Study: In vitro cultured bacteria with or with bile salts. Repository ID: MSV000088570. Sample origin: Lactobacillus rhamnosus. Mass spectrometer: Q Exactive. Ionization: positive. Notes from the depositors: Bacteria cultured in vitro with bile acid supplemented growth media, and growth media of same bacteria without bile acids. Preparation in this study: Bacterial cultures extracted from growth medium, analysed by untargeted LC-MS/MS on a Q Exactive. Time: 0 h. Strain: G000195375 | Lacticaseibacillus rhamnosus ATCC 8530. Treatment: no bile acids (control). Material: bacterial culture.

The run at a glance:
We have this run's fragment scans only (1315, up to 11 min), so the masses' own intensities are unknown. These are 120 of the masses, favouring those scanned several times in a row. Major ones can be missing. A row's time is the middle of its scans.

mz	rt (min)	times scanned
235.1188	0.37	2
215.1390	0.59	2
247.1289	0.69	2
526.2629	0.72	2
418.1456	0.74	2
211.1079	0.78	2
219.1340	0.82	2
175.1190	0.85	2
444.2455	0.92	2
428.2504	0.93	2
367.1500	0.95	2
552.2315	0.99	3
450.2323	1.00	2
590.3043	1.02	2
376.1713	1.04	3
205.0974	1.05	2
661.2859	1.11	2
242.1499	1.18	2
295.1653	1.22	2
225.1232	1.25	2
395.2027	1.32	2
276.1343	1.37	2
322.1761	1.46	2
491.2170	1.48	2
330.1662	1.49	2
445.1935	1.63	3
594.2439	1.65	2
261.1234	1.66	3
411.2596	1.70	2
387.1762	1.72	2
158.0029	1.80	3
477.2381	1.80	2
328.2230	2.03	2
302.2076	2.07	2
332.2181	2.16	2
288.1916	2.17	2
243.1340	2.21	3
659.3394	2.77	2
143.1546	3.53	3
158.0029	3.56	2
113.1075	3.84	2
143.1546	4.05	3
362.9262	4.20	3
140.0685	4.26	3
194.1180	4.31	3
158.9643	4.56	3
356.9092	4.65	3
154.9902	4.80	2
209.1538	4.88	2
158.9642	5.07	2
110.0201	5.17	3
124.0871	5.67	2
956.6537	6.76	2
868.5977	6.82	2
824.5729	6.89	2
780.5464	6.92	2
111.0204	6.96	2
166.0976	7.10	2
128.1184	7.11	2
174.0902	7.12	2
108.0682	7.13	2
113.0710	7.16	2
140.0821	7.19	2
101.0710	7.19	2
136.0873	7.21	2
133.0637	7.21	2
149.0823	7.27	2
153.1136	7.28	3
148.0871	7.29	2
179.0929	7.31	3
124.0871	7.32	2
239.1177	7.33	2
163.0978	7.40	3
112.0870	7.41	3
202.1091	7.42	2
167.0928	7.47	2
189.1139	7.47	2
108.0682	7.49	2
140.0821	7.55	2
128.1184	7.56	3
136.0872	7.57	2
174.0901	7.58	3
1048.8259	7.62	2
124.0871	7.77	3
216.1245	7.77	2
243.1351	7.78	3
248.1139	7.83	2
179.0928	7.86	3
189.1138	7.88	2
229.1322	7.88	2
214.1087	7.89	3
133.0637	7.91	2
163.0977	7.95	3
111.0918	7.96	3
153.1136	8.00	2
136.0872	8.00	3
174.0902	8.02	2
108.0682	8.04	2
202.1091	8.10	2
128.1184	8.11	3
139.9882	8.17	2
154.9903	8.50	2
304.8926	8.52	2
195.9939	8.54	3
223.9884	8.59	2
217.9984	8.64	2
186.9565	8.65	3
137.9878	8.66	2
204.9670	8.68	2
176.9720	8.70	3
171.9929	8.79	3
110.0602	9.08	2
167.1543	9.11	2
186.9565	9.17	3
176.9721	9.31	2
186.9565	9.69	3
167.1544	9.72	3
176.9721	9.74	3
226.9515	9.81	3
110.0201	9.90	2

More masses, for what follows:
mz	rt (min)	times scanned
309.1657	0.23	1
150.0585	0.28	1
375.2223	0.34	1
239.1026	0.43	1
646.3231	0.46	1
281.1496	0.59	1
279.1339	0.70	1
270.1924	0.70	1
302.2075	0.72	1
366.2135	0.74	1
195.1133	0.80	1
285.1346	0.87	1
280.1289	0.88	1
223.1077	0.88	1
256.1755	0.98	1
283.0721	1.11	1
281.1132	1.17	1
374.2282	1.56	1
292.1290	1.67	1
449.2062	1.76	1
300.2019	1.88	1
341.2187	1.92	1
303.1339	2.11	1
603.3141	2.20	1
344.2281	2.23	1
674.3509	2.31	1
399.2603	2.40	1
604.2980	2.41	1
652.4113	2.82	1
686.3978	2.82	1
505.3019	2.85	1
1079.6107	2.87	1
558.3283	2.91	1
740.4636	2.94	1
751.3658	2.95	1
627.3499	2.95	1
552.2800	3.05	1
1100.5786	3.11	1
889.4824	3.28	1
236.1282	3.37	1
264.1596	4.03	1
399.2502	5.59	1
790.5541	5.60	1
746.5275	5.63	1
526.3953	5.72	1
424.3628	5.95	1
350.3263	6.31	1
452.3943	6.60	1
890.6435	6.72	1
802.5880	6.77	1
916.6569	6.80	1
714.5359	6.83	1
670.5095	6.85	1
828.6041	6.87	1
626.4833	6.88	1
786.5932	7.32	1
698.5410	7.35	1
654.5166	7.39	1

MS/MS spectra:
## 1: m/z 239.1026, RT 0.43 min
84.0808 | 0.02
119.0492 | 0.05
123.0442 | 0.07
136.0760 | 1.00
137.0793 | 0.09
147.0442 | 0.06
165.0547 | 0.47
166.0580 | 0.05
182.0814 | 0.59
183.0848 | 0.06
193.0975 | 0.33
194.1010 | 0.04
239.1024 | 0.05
[M+H]+ of Gly-Tyr (C11H14N2O4); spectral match. NCC(=O)NC(Cc1ccc(O)cc1)C(=O)O.
Peak formulas, by exact mass:
- 84.0808 = C5H10N+
- 119.0492 = C8H7O+
- 123.0442 = C7H7O2+
- 136.0760 = C8H10NO+ tyrosine immonium
- 147.0442 = C9H7O2+
- 165.0547 = C9H9O3+ (*C(Cc1ccc(O)cc1)C(=O)O)
- 182.0814 = C9H12NO3+ (*NC(Cc1ccc(O)cc1)C(=O)O)
- 193.0975 = C10H13N2O2+
- 239.1024 = C11H15N2O4+ (precursor)

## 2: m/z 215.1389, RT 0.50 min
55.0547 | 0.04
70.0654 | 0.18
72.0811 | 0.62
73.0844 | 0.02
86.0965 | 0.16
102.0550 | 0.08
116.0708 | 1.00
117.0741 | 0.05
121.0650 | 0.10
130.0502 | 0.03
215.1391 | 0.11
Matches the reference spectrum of Valylproline. Formula C10H18N2O3, ion [M+H]+, structure CC(C)C(N)C(=O)N1CCCC1C(=O)O.
Peak formulas, by exact mass:
- 55.0547 = C4H7+
- 70.0654 = C4H8N+ pyrrolinium (proline/pyrrolidine immonium)
- 72.0811 = C4H10N+ valine immonium
- 86.0965 = C5H12N+
- 116.0708 = C5H10NO2+ (*N1CCCC1C(=O)O)
- 215.1391 = C10H19N2O3+ (precursor)

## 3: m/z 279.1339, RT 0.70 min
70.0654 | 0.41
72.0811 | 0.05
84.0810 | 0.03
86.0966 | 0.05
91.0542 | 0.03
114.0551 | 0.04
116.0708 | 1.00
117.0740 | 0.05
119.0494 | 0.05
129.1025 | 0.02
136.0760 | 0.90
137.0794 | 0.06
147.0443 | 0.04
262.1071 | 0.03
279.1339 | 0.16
[M+H]+ of tyrosyl-proline (C14H18N2O4); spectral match. NC(Cc1ccc(O)cc1)C(=O)N1CCCC1C(=O)O.
Peak formulas, by exact mass:
- 70.0654 = C4H8N+ pyrrolinium (proline/pyrrolidine immonium)
- 72.0811 = C4H10N+
- 84.0810 = C5H10N+
- 86.0966 = C5H12N+
- 91.0542 = C7H7+ benzyl/tropylium
- 114.0551 = C5H8NO2+ (*N1CCCC1C(=O)O)
- 116.0708 = C5H10NO2+ (*N1CCCC1C(=O)O)
- 119.0494 = C8H7O+
- 136.0760 = C8H10NO+ tyrosine immonium
- 147.0443 = C9H7O2+
- 262.1071 = C14H16NO4+
- 279.1339 = C14H19N2O4+ (precursor)

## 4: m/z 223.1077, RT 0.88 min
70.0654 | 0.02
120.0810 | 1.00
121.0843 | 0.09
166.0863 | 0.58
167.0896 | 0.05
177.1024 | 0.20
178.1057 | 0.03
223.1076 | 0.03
Putatively Glycyl-L-phenylalanine (C11H14N2O3, [M+H]+): NCC(=O)NC(Cc1ccccc1)C(=O)O.
Peak formulas, by exact mass:
- 120.0810 = C8H10N+ phenylalanine immonium
- 166.0863 = C9H12NO2+ (*NC(Cc1ccccc1)C(=O)O)
- 177.1024 = C10H13N2O+
- 223.1076 = C11H15N2O3+ (precursor)

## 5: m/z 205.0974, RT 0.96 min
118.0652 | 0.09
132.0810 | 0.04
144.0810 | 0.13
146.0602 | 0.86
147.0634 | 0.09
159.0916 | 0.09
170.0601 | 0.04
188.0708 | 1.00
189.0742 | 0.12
Tryptophan, C11H12N2O2, [M+H]+, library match (level 2). SMILES O=C(O)C(N)Cc1c[nH]c2ccccc12 Alternative with the same formula: O=C(O)CNCc1c[nH]c2ccccc12.
Peak formulas, by exact mass:
- 118.0652 = C8H8N+
- 132.0810 = C9H10N+
- 144.0810 = C10H10N+
- 146.0602 = C9H8NO+
- 159.0916 = C10H11N2+
- 170.0601 = C11H8NO+
- 188.0708 = C11H10NO2+

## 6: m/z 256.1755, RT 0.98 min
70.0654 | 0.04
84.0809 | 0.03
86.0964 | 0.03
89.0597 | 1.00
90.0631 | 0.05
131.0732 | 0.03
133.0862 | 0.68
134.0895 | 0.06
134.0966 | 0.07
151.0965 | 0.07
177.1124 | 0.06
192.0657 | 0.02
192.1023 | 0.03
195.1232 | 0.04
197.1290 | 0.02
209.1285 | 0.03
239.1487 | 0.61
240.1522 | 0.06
Likely pentaethylene glycol, OCCOCCOCCOCCOCCO (C10H22O6, [M+NH4]+).
Peak formulas, by exact mass:
- 89.0597 = C4H9O2+ (*CCOCCO)
- 133.0862 = C6H13O3+ (*CCOCCOCCO)
- 151.0965 = C6H15O4+ (*OCCOCCOCCO)
- 177.1124 = C8H17O4+ (*CCOCCOCCOCCO)
- 239.1487 = C10H23O6+
Candidates for C10H22O6 [M+NH4]+, with the chance of each:
- pentaethylene glycol, OCCOCCOCCOCCOCCO: 90%
- not listed: 10%

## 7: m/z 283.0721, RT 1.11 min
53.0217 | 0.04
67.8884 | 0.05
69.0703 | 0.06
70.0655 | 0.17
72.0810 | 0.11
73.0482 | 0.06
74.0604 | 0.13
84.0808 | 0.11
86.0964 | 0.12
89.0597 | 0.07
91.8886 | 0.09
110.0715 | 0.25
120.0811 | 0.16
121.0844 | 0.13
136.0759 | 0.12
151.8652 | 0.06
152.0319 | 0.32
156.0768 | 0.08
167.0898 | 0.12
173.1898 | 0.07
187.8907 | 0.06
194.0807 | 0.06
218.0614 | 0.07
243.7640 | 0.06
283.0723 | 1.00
[M+Na]+ of C10H16N2O4S; a weak lead is PyroGlu-Met, CSCCC(NC(=O)C1CCC(=O)N1)C(=O)O or something close to it. This ion alone may not settle the call.
Peak formulas, by exact mass:
- 69.0703 = C5H9+
- 70.0655 = C4H8N+
- 72.0810 = C4H10N+
- 74.0604 = C3H8NO+
- 84.0808 = C5H10N+
- 86.0964 = C5H12N+
- 89.0597 = C4H9O2+
- 120.0811 = C8H10N+
- 136.0759 = C8H10NO+
- 152.0319 = C5H7NNaO3+
- 194.0807 = C10H12NO3+
- 283.0723 = C10H16N2NaO4S+ (precursor)

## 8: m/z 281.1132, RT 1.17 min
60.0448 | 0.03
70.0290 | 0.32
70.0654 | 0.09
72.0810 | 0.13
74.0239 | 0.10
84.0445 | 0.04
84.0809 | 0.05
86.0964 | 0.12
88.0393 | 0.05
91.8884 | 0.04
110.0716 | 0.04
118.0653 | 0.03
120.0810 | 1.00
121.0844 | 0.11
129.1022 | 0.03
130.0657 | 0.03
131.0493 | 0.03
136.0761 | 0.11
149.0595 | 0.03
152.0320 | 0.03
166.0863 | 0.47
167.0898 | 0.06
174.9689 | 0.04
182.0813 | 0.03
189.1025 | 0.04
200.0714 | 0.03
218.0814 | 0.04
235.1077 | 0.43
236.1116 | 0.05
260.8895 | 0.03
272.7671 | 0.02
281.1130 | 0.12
[M+H]+ of C13H16N2O5; best candidate, uncertain: beta-aspartyl-phenylalanine, NC(CC(=O)NC(Cc1ccccc1)C(=O)O)C(=O)O.
Peak formulas, by exact mass:
- 70.0290 = C3H4NO+
- 70.0654 = C4H8N+
- 72.0810 = C4H10N+
- 74.0239 = C2H4NO2+
- 84.0809 = C5H10N+
- 86.0964 = C5H12N+
- 88.0393 = C3H6NO2+
- 120.0810 = C8H10N+
- 136.0761 = C8H10NO+
- 166.0863 = C9H12NO2+
- 189.1025 = C11H13N2O+
- 235.1077 = C12H15N2O3+
- 281.1130 = C13H17N2O5+ (precursor)
Candidates for C13H16N2O5 [M+H]+, with the chance of each:
- beta-aspartyl-phenylalanine, NC(CC(=O)NC(Cc1ccccc1)C(=O)O)C(=O)O: 60%
- Asp-Phe, NC(CC(=O)O)C(=O)NC(Cc1ccccc1)C(=O)O: 5%
- not listed: 35%

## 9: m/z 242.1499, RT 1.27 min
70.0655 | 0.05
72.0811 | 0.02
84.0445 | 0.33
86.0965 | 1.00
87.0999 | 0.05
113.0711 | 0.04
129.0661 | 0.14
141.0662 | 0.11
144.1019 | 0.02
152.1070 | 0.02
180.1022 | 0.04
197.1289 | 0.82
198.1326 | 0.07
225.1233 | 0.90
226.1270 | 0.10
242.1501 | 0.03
[M+H]+ of C11H19N3O3; a weak lead is CC(C)CC1NC(=O)C(CCC(N)=O)NC1=O or something close to it.
Peak formulas, by exact mass:
- 70.0655 = C4H8N+
- 84.0445 = C4H6NO+
- 86.0965 = C5H12N+
- 129.0661 = C5H9N2O2+
- 141.0662 = C6H9N2O2+
- 180.1022 = C10H14NO2+
- 197.1289 = C10H17N2O2+
- 225.1233 = C11H17N2O3+
- 242.1501 = C11H20N3O3+ (precursor)

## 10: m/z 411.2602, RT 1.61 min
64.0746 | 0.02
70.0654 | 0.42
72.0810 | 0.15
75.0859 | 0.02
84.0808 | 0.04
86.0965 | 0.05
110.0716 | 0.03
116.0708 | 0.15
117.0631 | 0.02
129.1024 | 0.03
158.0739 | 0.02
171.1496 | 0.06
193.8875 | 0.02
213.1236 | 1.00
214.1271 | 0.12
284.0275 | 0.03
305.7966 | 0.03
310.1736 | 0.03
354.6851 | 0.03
[M+H]+ of C20H34N4O5; probably CC(C)C(N)C(=O)NC(C(=O)N1CCCC1C(=O)N1CCCC1C(=O)O)C(C)C or a near isomer. Likely class: Polypeptides.
Peak formulas, by exact mass:
- 70.0654 = C4H8N+
- 72.0810 = C4H10N+
- 84.0808 = C5H10N+
- 86.0965 = C5H12N+
- 116.0708 = C5H10NO2+
- 171.1496 = C9H19N2O+
- 213.1236 = C10H17N2O3+

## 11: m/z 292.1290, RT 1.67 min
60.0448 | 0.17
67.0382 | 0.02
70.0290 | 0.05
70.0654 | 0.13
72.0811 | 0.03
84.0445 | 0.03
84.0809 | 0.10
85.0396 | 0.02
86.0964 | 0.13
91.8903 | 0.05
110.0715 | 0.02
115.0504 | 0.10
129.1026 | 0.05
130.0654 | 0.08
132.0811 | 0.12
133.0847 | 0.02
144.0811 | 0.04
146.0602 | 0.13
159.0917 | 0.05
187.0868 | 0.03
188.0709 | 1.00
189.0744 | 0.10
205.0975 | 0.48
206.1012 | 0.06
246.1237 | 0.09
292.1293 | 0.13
[M+H]+ of C14H17N3O4; probably NC(CO)C(=O)NC(Cc1c[nH]c2ccccc12)C(=O)O or a near isomer.
Peak formulas, by exact mass:
- 60.0448 = C2H6NO+
- 70.0290 = C3H4NO+
- 70.0654 = C4H8N+
- 84.0809 = C5H10N+
- 86.0964 = C5H12N+
- 115.0504 = C4H7N2O2+
- 129.1026 = C6H13N2O+
- 130.0654 = C9H8N+
- 132.0811 = C9H10N+
- 144.0811 = C10H10N+
- 146.0602 = C9H8NO+
- 159.0917 = C10H11N2+
- 188.0709 = C11H10NO2+
- 205.0975 = C11H13N2O2+
- 246.1237 = C13H16N3O2+
- 292.1293 = C14H18N3O4+ (precursor)

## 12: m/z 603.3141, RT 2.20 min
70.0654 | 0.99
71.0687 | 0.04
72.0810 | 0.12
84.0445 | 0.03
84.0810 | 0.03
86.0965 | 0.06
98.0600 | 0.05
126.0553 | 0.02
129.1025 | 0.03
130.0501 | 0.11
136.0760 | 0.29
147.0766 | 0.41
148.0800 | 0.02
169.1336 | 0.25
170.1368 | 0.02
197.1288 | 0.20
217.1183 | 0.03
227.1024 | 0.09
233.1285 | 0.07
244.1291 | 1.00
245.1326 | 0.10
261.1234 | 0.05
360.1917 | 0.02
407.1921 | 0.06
[M+H]+ of C29H42N6O8; probably CC(C)C(N)C(=O)N1CCCC1C(=O)NC(Cc1ccc(O)cc1)C(=O)N1CCCC1C(=O)NC(CCC(N)=O)C(=O)O or a near isomer.
Peak formulas, by exact mass:
- 70.0654 = C4H8N+
- 72.0810 = C4H10N+
- 86.0965 = C5H12N+
- 98.0600 = C5H8NO+
- 130.0501 = C5H8NO3+
- 136.0760 = C8H10NO+
- 147.0766 = C5H11N2O3+
- 169.1336 = C9H17N2O+
- 197.1288 = C10H17N2O2+
- 227.1024 = C10H15N2O4+
- 233.1285 = C13H17N2O2+
- 244.1291 = C10H18N3O4+
- 261.1234 = C14H17N2O3+
- 407.1921 = C19H27N4O6+

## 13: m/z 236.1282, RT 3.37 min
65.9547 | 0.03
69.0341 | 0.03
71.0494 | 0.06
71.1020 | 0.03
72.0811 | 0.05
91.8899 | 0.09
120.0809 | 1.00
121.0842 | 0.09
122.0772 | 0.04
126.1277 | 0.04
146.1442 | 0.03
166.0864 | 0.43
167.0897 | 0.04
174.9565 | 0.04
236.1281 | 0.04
Neutral formula C13H17NO3 ([M+H]+); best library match Phe-C4:0, SMILES CCCC(=O)NC(Cc1ccccc1)C(=O)O.
Peak formulas, by exact mass:
- 71.0494 = C4H7O+ (*C(=O)CCC)
- 120.0809 = C8H10N+ phenylalanine immonium
- 166.0864 = C9H12NO2+ (*NC(Cc1ccccc1)C(=O)O)
- 236.1281 = C13H18NO3+ (precursor)

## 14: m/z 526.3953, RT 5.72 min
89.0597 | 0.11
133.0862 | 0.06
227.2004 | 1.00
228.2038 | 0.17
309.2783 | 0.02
[M+NH4]+ of C26H52O9; a weak lead is CCCCCCCCCCCC(=O)OCCOCCOCCOCCOCCOCCOCCO or something close to it.
Peak formulas, by exact mass:
- 89.0597 = C4H9O2+
- 133.0862 = C6H13O3+
- 227.2004 = C14H27O2+

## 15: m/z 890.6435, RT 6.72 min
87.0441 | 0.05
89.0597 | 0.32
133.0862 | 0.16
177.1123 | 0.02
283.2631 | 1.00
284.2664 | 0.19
[M+NH4]+ of C44H88O16; probably CCCCCCCCCCCCCCCC(=O)OCCOCCOCCOCCOCCOCCOCCOCCOCCOCCOCCOCCOCCOCCO or a near isomer.
Peak formulas, by exact mass:
- 87.0441 = C4H7O2+
- 89.0597 = C4H9O2+
- 133.0862 = C6H13O3+
- 283.2631 = C18H35O2+

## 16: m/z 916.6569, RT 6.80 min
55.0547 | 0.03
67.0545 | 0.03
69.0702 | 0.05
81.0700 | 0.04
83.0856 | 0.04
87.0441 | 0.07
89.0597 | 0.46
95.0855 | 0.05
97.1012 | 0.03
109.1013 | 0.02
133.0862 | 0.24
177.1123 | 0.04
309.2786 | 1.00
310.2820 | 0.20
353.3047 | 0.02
[M+NH4]+ of C46H90O16; probably CCCCCCCCC=CCCCCCCCC(=O)OCCOCCOCCOCCOCCOCCOCCOCCOCCOCCOCCOCCOCCOCCO or a near isomer.
Peak formulas, by exact mass:
- 69.0702 = C5H9+
- 81.0700 = C6H9+
- 87.0441 = C4H7O2+
- 89.0597 = C4H9O2+
- 95.0855 = C7H11+
- 133.0862 = C6H13O3+
- 177.1123 = C8H17O4+
- 309.2786 = C20H37O2+

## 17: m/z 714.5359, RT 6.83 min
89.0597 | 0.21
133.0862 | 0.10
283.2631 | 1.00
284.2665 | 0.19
[M+NH4]+ of C36H72O12; probably CCCCCCCCCCCCCCCC(=O)OCCOCCOCCOCCOCCOCCOCCOCCOCCOCCO or a near isomer. Likely class: Fatty Acyls.
Peak formulas, by exact mass:
- 89.0597 = C4H9O2+
- 133.0862 = C6H13O3+
- 283.2631 = C18H35O2+

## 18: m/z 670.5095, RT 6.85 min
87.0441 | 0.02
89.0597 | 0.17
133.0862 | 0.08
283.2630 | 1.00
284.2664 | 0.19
[M+NH4]+ of C34H68O11; probably CCCCCCCCCCCCCCCC(=O)OCCOCCOCCOCCOCCOCCOCCOCCOCCO or a near isomer.
Peak formulas, by exact mass:
- 89.0597 = C4H9O2+
- 133.0862 = C6H13O3+
- 283.2630 = C18H35O2+

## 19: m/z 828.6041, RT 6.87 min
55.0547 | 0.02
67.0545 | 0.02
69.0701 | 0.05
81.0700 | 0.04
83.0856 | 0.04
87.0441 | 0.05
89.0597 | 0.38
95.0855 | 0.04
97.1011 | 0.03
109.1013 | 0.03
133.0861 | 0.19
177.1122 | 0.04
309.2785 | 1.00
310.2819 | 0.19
[M+NH4]+ of C42H82O14; a weak lead is CCCCCCCCC=CCCCCCCCC(=O)OCCOCCOCCOCCOCCOCCOCCOCCOCCOCCOCCOCCO or something close to it.
Peak formulas, by exact mass:
- 69.0701 = C5H9+
- 81.0700 = C6H9+
- 83.0856 = C6H11+
- 87.0441 = C4H7O2+
- 89.0597 = C4H9O2+
- 95.0855 = C7H11+
- 133.0861 = C6H13O3+
- 309.2785 = C20H37O2+

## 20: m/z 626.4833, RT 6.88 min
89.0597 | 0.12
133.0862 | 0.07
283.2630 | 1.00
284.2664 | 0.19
[M+NH4]+ of C32H64O10; probably CCCCCCCCCCCCCCCC(=O)OCCOCCOCCOCCOCCOCCOCCOCCO or a near isomer. Likely class: Fatty Acyls.
Peak formulas, by exact mass:
- 89.0597 = C4H9O2+
- 133.0862 = C6H13O3+
- 283.2630 = C18H35O2+

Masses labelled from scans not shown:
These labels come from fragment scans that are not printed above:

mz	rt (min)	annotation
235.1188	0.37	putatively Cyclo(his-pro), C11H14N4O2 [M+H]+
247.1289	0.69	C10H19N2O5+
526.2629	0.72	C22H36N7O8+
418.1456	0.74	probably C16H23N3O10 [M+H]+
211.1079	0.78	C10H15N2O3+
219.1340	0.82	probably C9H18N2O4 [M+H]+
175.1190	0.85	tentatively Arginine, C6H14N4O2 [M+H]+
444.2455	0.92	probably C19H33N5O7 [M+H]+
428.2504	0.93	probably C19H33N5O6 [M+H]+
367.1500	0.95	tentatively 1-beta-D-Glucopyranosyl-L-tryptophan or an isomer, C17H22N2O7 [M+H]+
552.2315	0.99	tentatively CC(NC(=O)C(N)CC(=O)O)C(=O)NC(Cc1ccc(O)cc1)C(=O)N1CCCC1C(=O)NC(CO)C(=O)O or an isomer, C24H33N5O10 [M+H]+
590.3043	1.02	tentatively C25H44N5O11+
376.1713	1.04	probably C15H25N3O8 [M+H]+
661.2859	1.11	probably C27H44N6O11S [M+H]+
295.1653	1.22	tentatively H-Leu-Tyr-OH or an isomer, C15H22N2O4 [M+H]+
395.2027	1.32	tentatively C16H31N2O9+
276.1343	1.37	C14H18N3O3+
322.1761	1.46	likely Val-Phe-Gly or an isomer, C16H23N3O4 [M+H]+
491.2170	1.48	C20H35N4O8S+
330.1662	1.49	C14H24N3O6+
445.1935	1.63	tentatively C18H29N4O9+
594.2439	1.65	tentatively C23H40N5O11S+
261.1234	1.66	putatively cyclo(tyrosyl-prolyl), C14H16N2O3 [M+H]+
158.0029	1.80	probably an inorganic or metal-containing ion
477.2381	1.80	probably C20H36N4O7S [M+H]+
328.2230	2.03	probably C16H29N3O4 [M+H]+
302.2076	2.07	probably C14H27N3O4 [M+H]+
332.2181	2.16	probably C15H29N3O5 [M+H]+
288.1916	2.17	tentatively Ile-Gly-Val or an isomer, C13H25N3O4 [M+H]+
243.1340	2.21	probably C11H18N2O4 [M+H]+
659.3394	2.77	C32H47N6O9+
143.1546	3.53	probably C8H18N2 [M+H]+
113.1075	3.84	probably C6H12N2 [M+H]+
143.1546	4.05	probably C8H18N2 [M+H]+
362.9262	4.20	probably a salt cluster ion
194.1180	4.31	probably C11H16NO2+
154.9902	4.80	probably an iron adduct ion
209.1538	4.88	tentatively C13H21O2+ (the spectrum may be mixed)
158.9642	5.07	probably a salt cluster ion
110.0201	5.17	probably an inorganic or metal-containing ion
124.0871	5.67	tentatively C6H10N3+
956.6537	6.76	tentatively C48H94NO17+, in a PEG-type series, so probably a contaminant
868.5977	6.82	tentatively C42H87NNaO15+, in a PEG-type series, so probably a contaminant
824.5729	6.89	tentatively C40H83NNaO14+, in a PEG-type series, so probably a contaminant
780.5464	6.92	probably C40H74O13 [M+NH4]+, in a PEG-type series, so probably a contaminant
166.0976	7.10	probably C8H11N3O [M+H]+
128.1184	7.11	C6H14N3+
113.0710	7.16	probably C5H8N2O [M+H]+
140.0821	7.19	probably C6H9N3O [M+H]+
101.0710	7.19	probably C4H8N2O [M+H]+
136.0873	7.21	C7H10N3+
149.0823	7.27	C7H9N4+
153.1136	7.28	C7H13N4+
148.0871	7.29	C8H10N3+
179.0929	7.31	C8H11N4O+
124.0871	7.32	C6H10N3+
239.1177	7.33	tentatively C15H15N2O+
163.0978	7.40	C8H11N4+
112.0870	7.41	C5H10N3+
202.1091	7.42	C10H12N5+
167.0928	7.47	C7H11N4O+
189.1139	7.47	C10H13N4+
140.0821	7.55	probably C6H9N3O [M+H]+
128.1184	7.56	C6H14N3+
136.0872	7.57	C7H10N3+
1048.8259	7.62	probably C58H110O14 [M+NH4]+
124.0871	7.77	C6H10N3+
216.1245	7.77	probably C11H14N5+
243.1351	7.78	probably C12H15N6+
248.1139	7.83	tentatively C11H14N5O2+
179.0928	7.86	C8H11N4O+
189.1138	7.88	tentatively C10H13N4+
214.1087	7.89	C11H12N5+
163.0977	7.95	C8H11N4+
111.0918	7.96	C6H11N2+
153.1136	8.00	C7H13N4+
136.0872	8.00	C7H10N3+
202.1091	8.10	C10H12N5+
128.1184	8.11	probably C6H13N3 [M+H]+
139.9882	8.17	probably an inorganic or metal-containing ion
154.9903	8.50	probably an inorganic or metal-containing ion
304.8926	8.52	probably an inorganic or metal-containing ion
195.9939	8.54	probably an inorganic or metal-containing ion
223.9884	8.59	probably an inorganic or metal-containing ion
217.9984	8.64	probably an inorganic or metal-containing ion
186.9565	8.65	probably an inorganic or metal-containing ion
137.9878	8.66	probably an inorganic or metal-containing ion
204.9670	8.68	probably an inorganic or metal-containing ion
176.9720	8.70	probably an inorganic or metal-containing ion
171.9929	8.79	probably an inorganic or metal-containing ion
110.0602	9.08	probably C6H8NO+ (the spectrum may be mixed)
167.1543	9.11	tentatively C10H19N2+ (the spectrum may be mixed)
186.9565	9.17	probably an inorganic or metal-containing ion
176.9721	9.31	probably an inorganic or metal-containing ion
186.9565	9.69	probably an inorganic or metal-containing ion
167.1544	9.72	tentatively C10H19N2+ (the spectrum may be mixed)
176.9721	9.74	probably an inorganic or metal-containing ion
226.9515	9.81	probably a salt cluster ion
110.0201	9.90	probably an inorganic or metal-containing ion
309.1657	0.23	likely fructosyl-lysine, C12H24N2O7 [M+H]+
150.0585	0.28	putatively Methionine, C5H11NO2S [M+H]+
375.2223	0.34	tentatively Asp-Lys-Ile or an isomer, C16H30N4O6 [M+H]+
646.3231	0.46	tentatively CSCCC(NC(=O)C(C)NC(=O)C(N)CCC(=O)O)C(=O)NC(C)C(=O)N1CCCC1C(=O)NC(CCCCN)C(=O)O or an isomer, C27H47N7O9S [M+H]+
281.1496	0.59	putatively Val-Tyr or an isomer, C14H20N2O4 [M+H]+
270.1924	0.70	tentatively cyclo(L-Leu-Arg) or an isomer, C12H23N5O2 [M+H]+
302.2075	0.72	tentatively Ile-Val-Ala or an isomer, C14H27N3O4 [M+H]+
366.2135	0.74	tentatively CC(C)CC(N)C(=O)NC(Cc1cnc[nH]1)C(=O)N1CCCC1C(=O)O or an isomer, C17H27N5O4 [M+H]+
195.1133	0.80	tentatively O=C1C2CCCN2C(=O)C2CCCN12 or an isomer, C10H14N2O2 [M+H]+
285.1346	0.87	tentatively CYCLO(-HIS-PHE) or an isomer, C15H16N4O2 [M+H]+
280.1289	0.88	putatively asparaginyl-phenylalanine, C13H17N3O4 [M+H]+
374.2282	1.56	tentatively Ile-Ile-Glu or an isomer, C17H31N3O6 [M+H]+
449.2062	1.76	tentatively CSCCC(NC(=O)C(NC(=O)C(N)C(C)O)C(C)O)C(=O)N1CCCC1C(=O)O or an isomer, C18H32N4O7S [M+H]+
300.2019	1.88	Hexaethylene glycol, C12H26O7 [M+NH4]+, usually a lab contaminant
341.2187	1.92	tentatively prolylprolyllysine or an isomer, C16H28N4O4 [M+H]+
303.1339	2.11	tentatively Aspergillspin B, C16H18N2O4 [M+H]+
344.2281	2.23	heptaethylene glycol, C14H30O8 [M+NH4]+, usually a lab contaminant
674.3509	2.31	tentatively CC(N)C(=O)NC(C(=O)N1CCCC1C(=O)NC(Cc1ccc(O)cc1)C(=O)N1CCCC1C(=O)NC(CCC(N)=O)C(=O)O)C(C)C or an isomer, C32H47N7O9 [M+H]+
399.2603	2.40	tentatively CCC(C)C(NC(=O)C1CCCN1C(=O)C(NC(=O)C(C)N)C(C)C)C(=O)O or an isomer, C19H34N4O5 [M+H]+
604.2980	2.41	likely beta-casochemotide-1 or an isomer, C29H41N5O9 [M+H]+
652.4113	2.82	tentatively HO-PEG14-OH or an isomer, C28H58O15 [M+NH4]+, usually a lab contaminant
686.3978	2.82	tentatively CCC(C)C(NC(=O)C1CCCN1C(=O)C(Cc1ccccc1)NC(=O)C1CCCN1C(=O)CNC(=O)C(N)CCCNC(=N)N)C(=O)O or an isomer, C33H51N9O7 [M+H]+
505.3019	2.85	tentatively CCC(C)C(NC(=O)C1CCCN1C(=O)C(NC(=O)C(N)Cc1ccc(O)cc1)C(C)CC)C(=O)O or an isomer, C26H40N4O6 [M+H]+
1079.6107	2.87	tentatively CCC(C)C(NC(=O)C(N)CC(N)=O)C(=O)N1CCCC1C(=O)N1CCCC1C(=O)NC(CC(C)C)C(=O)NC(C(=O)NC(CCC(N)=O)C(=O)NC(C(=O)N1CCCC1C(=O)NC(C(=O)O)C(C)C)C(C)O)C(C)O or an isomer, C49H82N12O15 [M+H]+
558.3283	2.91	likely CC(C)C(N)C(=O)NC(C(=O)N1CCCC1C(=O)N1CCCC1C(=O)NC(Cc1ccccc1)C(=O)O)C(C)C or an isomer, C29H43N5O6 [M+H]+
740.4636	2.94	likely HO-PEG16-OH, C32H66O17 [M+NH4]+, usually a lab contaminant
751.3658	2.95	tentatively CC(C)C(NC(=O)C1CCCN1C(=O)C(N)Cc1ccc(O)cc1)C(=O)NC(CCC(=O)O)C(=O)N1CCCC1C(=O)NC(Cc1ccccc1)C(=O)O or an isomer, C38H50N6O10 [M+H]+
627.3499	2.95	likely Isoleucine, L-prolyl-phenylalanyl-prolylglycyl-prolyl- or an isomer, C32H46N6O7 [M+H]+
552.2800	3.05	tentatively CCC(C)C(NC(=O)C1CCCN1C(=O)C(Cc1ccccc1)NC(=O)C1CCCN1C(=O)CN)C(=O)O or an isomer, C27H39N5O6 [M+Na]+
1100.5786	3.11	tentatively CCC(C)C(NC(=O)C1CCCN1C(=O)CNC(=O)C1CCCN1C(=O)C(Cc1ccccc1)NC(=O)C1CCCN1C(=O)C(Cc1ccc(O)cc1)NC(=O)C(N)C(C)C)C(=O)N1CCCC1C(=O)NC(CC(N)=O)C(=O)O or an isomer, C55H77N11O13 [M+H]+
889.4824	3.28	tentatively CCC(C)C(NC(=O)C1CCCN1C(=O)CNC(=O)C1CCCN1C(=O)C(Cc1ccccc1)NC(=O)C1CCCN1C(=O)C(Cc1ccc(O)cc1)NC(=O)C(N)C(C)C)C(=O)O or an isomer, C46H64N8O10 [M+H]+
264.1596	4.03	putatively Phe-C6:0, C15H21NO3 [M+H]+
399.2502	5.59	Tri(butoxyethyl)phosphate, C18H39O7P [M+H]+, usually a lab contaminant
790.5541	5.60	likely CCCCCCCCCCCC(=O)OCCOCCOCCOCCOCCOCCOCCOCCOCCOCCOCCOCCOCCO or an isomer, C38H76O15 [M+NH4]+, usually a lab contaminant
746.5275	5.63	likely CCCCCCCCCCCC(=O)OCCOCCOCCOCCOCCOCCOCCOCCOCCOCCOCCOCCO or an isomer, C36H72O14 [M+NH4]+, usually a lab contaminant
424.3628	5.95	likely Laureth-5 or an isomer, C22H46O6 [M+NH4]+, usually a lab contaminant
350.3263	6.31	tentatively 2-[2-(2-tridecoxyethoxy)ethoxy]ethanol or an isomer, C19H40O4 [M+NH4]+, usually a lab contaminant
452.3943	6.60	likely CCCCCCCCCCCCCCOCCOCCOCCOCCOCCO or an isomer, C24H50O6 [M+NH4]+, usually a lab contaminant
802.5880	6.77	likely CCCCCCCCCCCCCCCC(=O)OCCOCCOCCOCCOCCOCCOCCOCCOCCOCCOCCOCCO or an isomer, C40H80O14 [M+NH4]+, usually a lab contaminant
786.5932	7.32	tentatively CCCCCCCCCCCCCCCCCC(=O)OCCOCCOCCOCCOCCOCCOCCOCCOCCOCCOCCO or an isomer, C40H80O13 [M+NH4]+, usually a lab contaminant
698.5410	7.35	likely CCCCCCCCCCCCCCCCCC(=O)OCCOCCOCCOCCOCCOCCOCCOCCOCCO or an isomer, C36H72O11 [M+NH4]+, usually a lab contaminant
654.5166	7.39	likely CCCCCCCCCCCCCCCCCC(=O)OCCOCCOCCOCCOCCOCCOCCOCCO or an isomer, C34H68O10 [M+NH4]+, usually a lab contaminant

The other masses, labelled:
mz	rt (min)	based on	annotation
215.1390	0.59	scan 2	putatively Valylproline, C10H18N2O3 [M+H]+
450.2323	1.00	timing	probably [M+Na]+ of the molecule that gives 428.2504 (C19H33N5O6)
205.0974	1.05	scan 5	putatively Tryptophan or an isomer, C11H12N2O2 [M+H]+
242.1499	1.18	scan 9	tentatively CC(C)CC1NC(=O)C(CCC(N)=O)NC1=O or an isomer, C11H19N3O3 [M+H]+
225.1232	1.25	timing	probably [M+H-NH3]+ of the molecule that gives 242.1499 (tentatively CC(C)CC1NC(=O)C(CCC(N)=O)NC1=O or an isomer)
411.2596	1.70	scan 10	likely CC(C)C(N)C(=O)NC(C(=O)N1CCCC1C(=O)N1CCCC1C(=O)O)C(C)C or an isomer, C20H34N4O5 [M+H]+
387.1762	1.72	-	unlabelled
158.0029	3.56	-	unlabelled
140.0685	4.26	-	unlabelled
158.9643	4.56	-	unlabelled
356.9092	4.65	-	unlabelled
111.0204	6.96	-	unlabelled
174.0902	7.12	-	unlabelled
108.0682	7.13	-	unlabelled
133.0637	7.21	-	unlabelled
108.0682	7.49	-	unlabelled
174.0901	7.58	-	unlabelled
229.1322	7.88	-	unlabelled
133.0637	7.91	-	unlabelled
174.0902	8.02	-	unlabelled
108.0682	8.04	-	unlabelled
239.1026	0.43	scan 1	putatively Gly-Tyr, C11H14N2O4 [M+H]+
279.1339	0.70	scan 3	putatively tyrosyl-proline, C14H18N2O4 [M+H]+
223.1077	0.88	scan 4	putatively Glycyl-L-phenylalanine, C11H14N2O3 [M+H]+
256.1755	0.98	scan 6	likely pentaethylene glycol, C10H22O6 [M+NH4]+, usually a lab contaminant
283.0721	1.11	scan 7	tentatively PyroGlu-Met or an isomer, C10H16N2O4S [M+Na]+
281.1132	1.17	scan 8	tentatively beta-aspartyl-phenylalanine, C13H16N2O5 [M+H]+
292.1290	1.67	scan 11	likely NC(CO)C(=O)NC(Cc1c[nH]c2ccccc12)C(=O)O or an isomer, C14H17N3O4 [M+H]+
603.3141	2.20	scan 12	likely CC(C)C(N)C(=O)N1CCCC1C(=O)NC(Cc1ccc(O)cc1)C(=O)N1CCCC1C(=O)NC(CCC(N)=O)C(=O)O or an isomer, C29H42N6O8 [M+H]+
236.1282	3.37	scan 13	putatively Phe-C4:0, C13H17NO3 [M+H]+
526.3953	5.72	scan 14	tentatively CCCCCCCCCCCC(=O)OCCOCCOCCOCCOCCOCCOCCO or an isomer, C26H52O9 [M+NH4]+, usually a lab contaminant
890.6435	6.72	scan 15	likely CCCCCCCCCCCCCCCC(=O)OCCOCCOCCOCCOCCOCCOCCOCCOCCOCCOCCOCCOCCOCCO or an isomer, C44H88O16 [M+NH4]+, usually a lab contaminant
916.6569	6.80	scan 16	likely CCCCCCCCC=CCCCCCCCC(=O)OCCOCCOCCOCCOCCOCCOCCOCCOCCOCCOCCOCCOCCOCCO or an isomer, C46H90O16 [M+NH4]+, usually a lab contaminant
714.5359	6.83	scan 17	likely CCCCCCCCCCCCCCCC(=O)OCCOCCOCCOCCOCCOCCOCCOCCOCCOCCO or an isomer, C36H72O12 [M+NH4]+, usually a lab contaminant
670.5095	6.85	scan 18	likely CCCCCCCCCCCCCCCC(=O)OCCOCCOCCOCCOCCOCCOCCOCCOCCO or an isomer, C34H68O11 [M+NH4]+, usually a lab contaminant
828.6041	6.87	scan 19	tentatively CCCCCCCCC=CCCCCCCCC(=O)OCCOCCOCCOCCOCCOCCOCCOCCOCCOCCOCCOCCO or an isomer, C42H82O14 [M+NH4]+, usually a lab contaminant
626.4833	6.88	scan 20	likely CCCCCCCCCCCCCCCC(=O)OCCOCCOCCOCCOCCOCCOCCOCCO or an isomer, C32H64O10 [M+NH4]+, usually a lab contaminant

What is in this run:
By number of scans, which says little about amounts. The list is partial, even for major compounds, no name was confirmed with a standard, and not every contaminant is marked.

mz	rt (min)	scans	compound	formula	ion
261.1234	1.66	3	putatively cyclo(tyrosyl-prolyl)	C14H16N2O3	[M+H]+
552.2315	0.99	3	tentatively CC(NC(=O)C(N)CC(=O)O)C(=O)NC(Cc1ccc(O)cc1)C(=O)N1CCCC1C(=O)NC(CO)C(=O)O or an isomer	C24H33N5O10	[M+H]+
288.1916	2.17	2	tentatively Ile-Gly-Val or an isomer	C13H25N3O4	[M+H]+
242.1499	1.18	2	tentatively CC(C)CC1NC(=O)C(CCC(N)=O)NC1=O or an isomer	C11H19N3O3	[M+H]+
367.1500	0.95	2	tentatively 1-beta-D-Glucopyranosyl-L-tryptophan or an isomer	C17H22N2O7	[M+H]+
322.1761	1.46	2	likely Val-Phe-Gly or an isomer	C16H23N3O4	[M+H]+
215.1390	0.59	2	putatively Valylproline	C10H18N2O3	[M+H]+
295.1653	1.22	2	tentatively H-Leu-Tyr-OH or an isomer	C15H22N2O4	[M+H]+
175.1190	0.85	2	tentatively Arginine	C6H14N4O2	[M+H]+
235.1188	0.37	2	putatively Cyclo(his-pro)	C11H14N4O2	[M+H]+
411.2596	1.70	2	likely CC(C)C(N)C(=O)NC(C(=O)N1CCCC1C(=O)N1CCCC1C(=O)O)C(C)C or an isomer	C20H34N4O5	[M+H]+
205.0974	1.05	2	putatively Tryptophan or an isomer	C11H12N2O2	[M+H]+
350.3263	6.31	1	tentatively 2-[2-(2-tridecoxyethoxy)ethoxy]ethanol or an isomer, usually a lab contaminant	C19H40O4	[M+NH4]+
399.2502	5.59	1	Tri(butoxyethyl)phosphate, usually a lab contaminant	C18H39O7P	[M+H]+
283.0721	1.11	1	tentatively PyroGlu-Met or an isomer	C10H16N2O4S	[M+Na]+
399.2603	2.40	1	tentatively CCC(C)C(NC(=O)C1CCCN1C(=O)C(NC(=O)C(C)N)C(C)C)C(=O)O or an isomer	C19H34N4O5	[M+H]+
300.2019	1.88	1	Hexaethylene glycol, usually a lab contaminant	C12H26O7	[M+NH4]+
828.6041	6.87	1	tentatively CCCCCCCCC=CCCCCCCCC(=O)OCCOCCOCCOCCOCCOCCOCCOCCOCCOCCOCCOCCO or an isomer, usually a lab contaminant	C42H82O14	[M+NH4]+
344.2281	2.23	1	heptaethylene glycol, usually a lab contaminant	C14H30O8	[M+NH4]+
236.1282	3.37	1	putatively Phe-C4:0	C13H17NO3	[M+H]+
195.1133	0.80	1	tentatively O=C1C2CCCN2C(=O)C2CCCN12 or an isomer	C10H14N2O2	[M+H]+
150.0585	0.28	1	putatively Methionine	C5H11NO2S	[M+H]+
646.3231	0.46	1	tentatively CSCCC(NC(=O)C(C)NC(=O)C(N)CCC(=O)O)C(=O)NC(C)C(=O)N1CCCC1C(=O)NC(CCCCN)C(=O)O or an isomer	C27H47N7O9S	[M+H]+
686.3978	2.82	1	tentatively CCC(C)C(NC(=O)C1CCCN1C(=O)C(Cc1ccccc1)NC(=O)C1CCCN1C(=O)CNC(=O)C(N)CCCNC(=N)N)C(=O)O or an isomer	C33H51N9O7	[M+H]+
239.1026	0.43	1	putatively Gly-Tyr	C11H14N2O4	[M+H]+
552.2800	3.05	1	tentatively CCC(C)C(NC(=O)C1CCCN1C(=O)C(Cc1ccccc1)NC(=O)C1CCCN1C(=O)CN)C(=O)O or an isomer	C27H39N5O6	[M+Na]+
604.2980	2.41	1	likely beta-casochemotide-1 or an isomer	C29H41N5O9	[M+H]+
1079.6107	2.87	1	tentatively CCC(C)C(NC(=O)C(N)CC(N)=O)C(=O)N1CCCC1C(=O)N1CCCC1C(=O)NC(CC(C)C)C(=O)NC(C(=O)NC(CCC(N)=O)C(=O)NC(C(=O)N1CCCC1C(=O)NC(C(=O)O)C(C)C)C(C)O)C(C)O or an isomer	C49H82N12O15	[M+H]+
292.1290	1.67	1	likely NC(CO)C(=O)NC(Cc1c[nH]c2ccccc12)C(=O)O or an isomer	C14H17N3O4	[M+H]+
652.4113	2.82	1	tentatively HO-PEG14-OH or an isomer, usually a lab contaminant	C28H58O15	[M+NH4]+
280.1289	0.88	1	putatively asparaginyl-phenylalanine	C13H17N3O4	[M+H]+
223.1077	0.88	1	putatively Glycyl-L-phenylalanine	C11H14N2O3	[M+H]+
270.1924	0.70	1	tentatively cyclo(L-Leu-Arg) or an isomer	C12H23N5O2	[M+H]+
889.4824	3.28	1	tentatively CCC(C)C(NC(=O)C1CCCN1C(=O)CNC(=O)C1CCCN1C(=O)C(Cc1ccccc1)NC(=O)C1CCCN1C(=O)C(Cc1ccc(O)cc1)NC(=O)C(N)C(C)C)C(=O)O or an isomer	C46H64N8O10	[M+H]+
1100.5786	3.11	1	tentatively CCC(C)C(NC(=O)C1CCCN1C(=O)CNC(=O)C1CCCN1C(=O)C(Cc1ccccc1)NC(=O)C1CCCN1C(=O)C(Cc1ccc(O)cc1)NC(=O)C(N)C(C)C)C(=O)N1CCCC1C(=O)NC(CC(N)=O)C(=O)O or an isomer	C55H77N11O13	[M+H]+
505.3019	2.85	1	tentatively CCC(C)C(NC(=O)C1CCCN1C(=O)C(NC(=O)C(N)Cc1ccc(O)cc1)C(C)CC)C(=O)O or an isomer	C26H40N4O6	[M+H]+
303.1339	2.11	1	tentatively Aspergillspin B	C16H18N2O4	[M+H]+
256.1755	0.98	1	likely pentaethylene glycol, usually a lab contaminant	C10H22O6	[M+NH4]+
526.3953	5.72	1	tentatively CCCCCCCCCCCC(=O)OCCOCCOCCOCCOCCOCCOCCO or an isomer, usually a lab contaminant	C26H52O9	[M+NH4]+
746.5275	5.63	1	likely CCCCCCCCCCCC(=O)OCCOCCOCCOCCOCCOCCOCCOCCOCCOCCOCCOCCO or an isomer, usually a lab contaminant	C36H72O14	[M+NH4]+
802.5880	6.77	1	likely CCCCCCCCCCCCCCCC(=O)OCCOCCOCCOCCOCCOCCOCCOCCOCCOCCOCCOCCO or an isomer, usually a lab contaminant	C40H80O14	[M+NH4]+
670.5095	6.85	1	likely CCCCCCCCCCCCCCCC(=O)OCCOCCOCCOCCOCCOCCOCCOCCOCCO or an isomer, usually a lab contaminant	C34H68O11	[M+NH4]+
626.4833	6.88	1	likely CCCCCCCCCCCCCCCC(=O)OCCOCCOCCOCCOCCOCCOCCOCCO or an isomer, usually a lab contaminant	C32H64O10	[M+NH4]+
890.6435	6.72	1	likely CCCCCCCCCCCCCCCC(=O)OCCOCCOCCOCCOCCOCCOCCOCCOCCOCCOCCOCCOCCOCCO or an isomer, usually a lab contaminant	C44H88O16	[M+NH4]+
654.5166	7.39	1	likely CCCCCCCCCCCCCCCCCC(=O)OCCOCCOCCOCCOCCOCCOCCOCCO or an isomer, usually a lab contaminant	C34H68O10	[M+NH4]+
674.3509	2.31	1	tentatively CC(N)C(=O)NC(C(=O)N1CCCC1C(=O)NC(Cc1ccc(O)cc1)C(=O)N1CCCC1C(=O)NC(CCC(N)=O)C(=O)O)C(C)C or an isomer	C32H47N7O9	[M+H]+
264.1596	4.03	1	putatively Phe-C6:0	C15H21NO3	[M+H]+
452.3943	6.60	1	likely CCCCCCCCCCCCCCOCCOCCOCCOCCOCCO or an isomer, usually a lab contaminant	C24H50O6	[M+NH4]+
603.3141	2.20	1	likely CC(C)C(N)C(=O)N1CCCC1C(=O)NC(Cc1ccc(O)cc1)C(=O)N1CCCC1C(=O)NC(CCC(N)=O)C(=O)O or an isomer	C29H42N6O8	[M+H]+
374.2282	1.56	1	tentatively Ile-Ile-Glu or an isomer	C17H31N3O6	[M+H]+
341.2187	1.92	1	tentatively prolylprolyllysine or an isomer	C16H28N4O4	[M+H]+
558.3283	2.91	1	likely CC(C)C(N)C(=O)NC(C(=O)N1CCCC1C(=O)N1CCCC1C(=O)NC(Cc1ccccc1)C(=O)O)C(C)C or an isomer	C29H43N5O6	[M+H]+
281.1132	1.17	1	tentatively beta-aspartyl-phenylalanine	C13H16N2O5	[M+H]+
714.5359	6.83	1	likely CCCCCCCCCCCCCCCC(=O)OCCOCCOCCOCCOCCOCCOCCOCCOCCOCCO or an isomer, usually a lab contaminant	C36H72O12	[M+NH4]+
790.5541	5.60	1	likely CCCCCCCCCCCC(=O)OCCOCCOCCOCCOCCOCCOCCOCCOCCOCCOCCOCCOCCO or an isomer, usually a lab contaminant	C38H76O15	[M+NH4]+
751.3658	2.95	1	tentatively CC(C)C(NC(=O)C1CCCN1C(=O)C(N)Cc1ccc(O)cc1)C(=O)NC(CCC(=O)O)C(=O)N1CCCC1C(=O)NC(Cc1ccccc1)C(=O)O or an isomer	C38H50N6O10	[M+H]+
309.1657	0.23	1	likely fructosyl-lysine	C12H24N2O7	[M+H]+
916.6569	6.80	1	likely CCCCCCCCC=CCCCCCCCC(=O)OCCOCCOCCOCCOCCOCCOCCOCCOCCOCCOCCOCCOCCOCCO or an isomer, usually a lab contaminant	C46H90O16	[M+NH4]+
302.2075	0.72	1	tentatively Ile-Val-Ala or an isomer	C14H27N3O4	[M+H]+
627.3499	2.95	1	likely Isoleucine, L-prolyl-phenylalanyl-prolylglycyl-prolyl- or an isomer	C32H46N6O7	[M+H]+
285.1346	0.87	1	tentatively CYCLO(-HIS-PHE) or an isomer	C15H16N4O2	[M+H]+
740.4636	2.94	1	likely HO-PEG16-OH, usually a lab contaminant	C32H66O17	[M+NH4]+
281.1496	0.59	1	putatively Val-Tyr or an isomer	C14H20N2O4	[M+H]+
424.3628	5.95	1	likely Laureth-5 or an isomer, usually a lab contaminant	C22H46O6	[M+NH4]+
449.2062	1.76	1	tentatively CSCCC(NC(=O)C(NC(=O)C(N)C(C)O)C(C)O)C(=O)N1CCCC1C(=O)O or an isomer	C18H32N4O7S	[M+H]+
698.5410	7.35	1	likely CCCCCCCCCCCCCCCCCC(=O)OCCOCCOCCOCCOCCOCCOCCOCCOCCO or an isomer, usually a lab contaminant	C36H72O11	[M+NH4]+
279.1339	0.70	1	putatively tyrosyl-proline	C14H18N2O4	[M+H]+
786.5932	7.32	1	tentatively CCCCCCCCCCCCCCCCCC(=O)OCCOCCOCCOCCOCCOCCOCCOCCOCCOCCOCCO or an isomer, usually a lab contaminant	C40H80O13	[M+NH4]+
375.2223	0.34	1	tentatively Asp-Lys-Ile or an isomer	C16H30N4O6	[M+H]+
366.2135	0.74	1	tentatively CC(C)CC(N)C(=O)NC(Cc1cnc[nH]1)C(=O)N1CCCC1C(=O)O or an isomer	C17H27N5O4	[M+H]+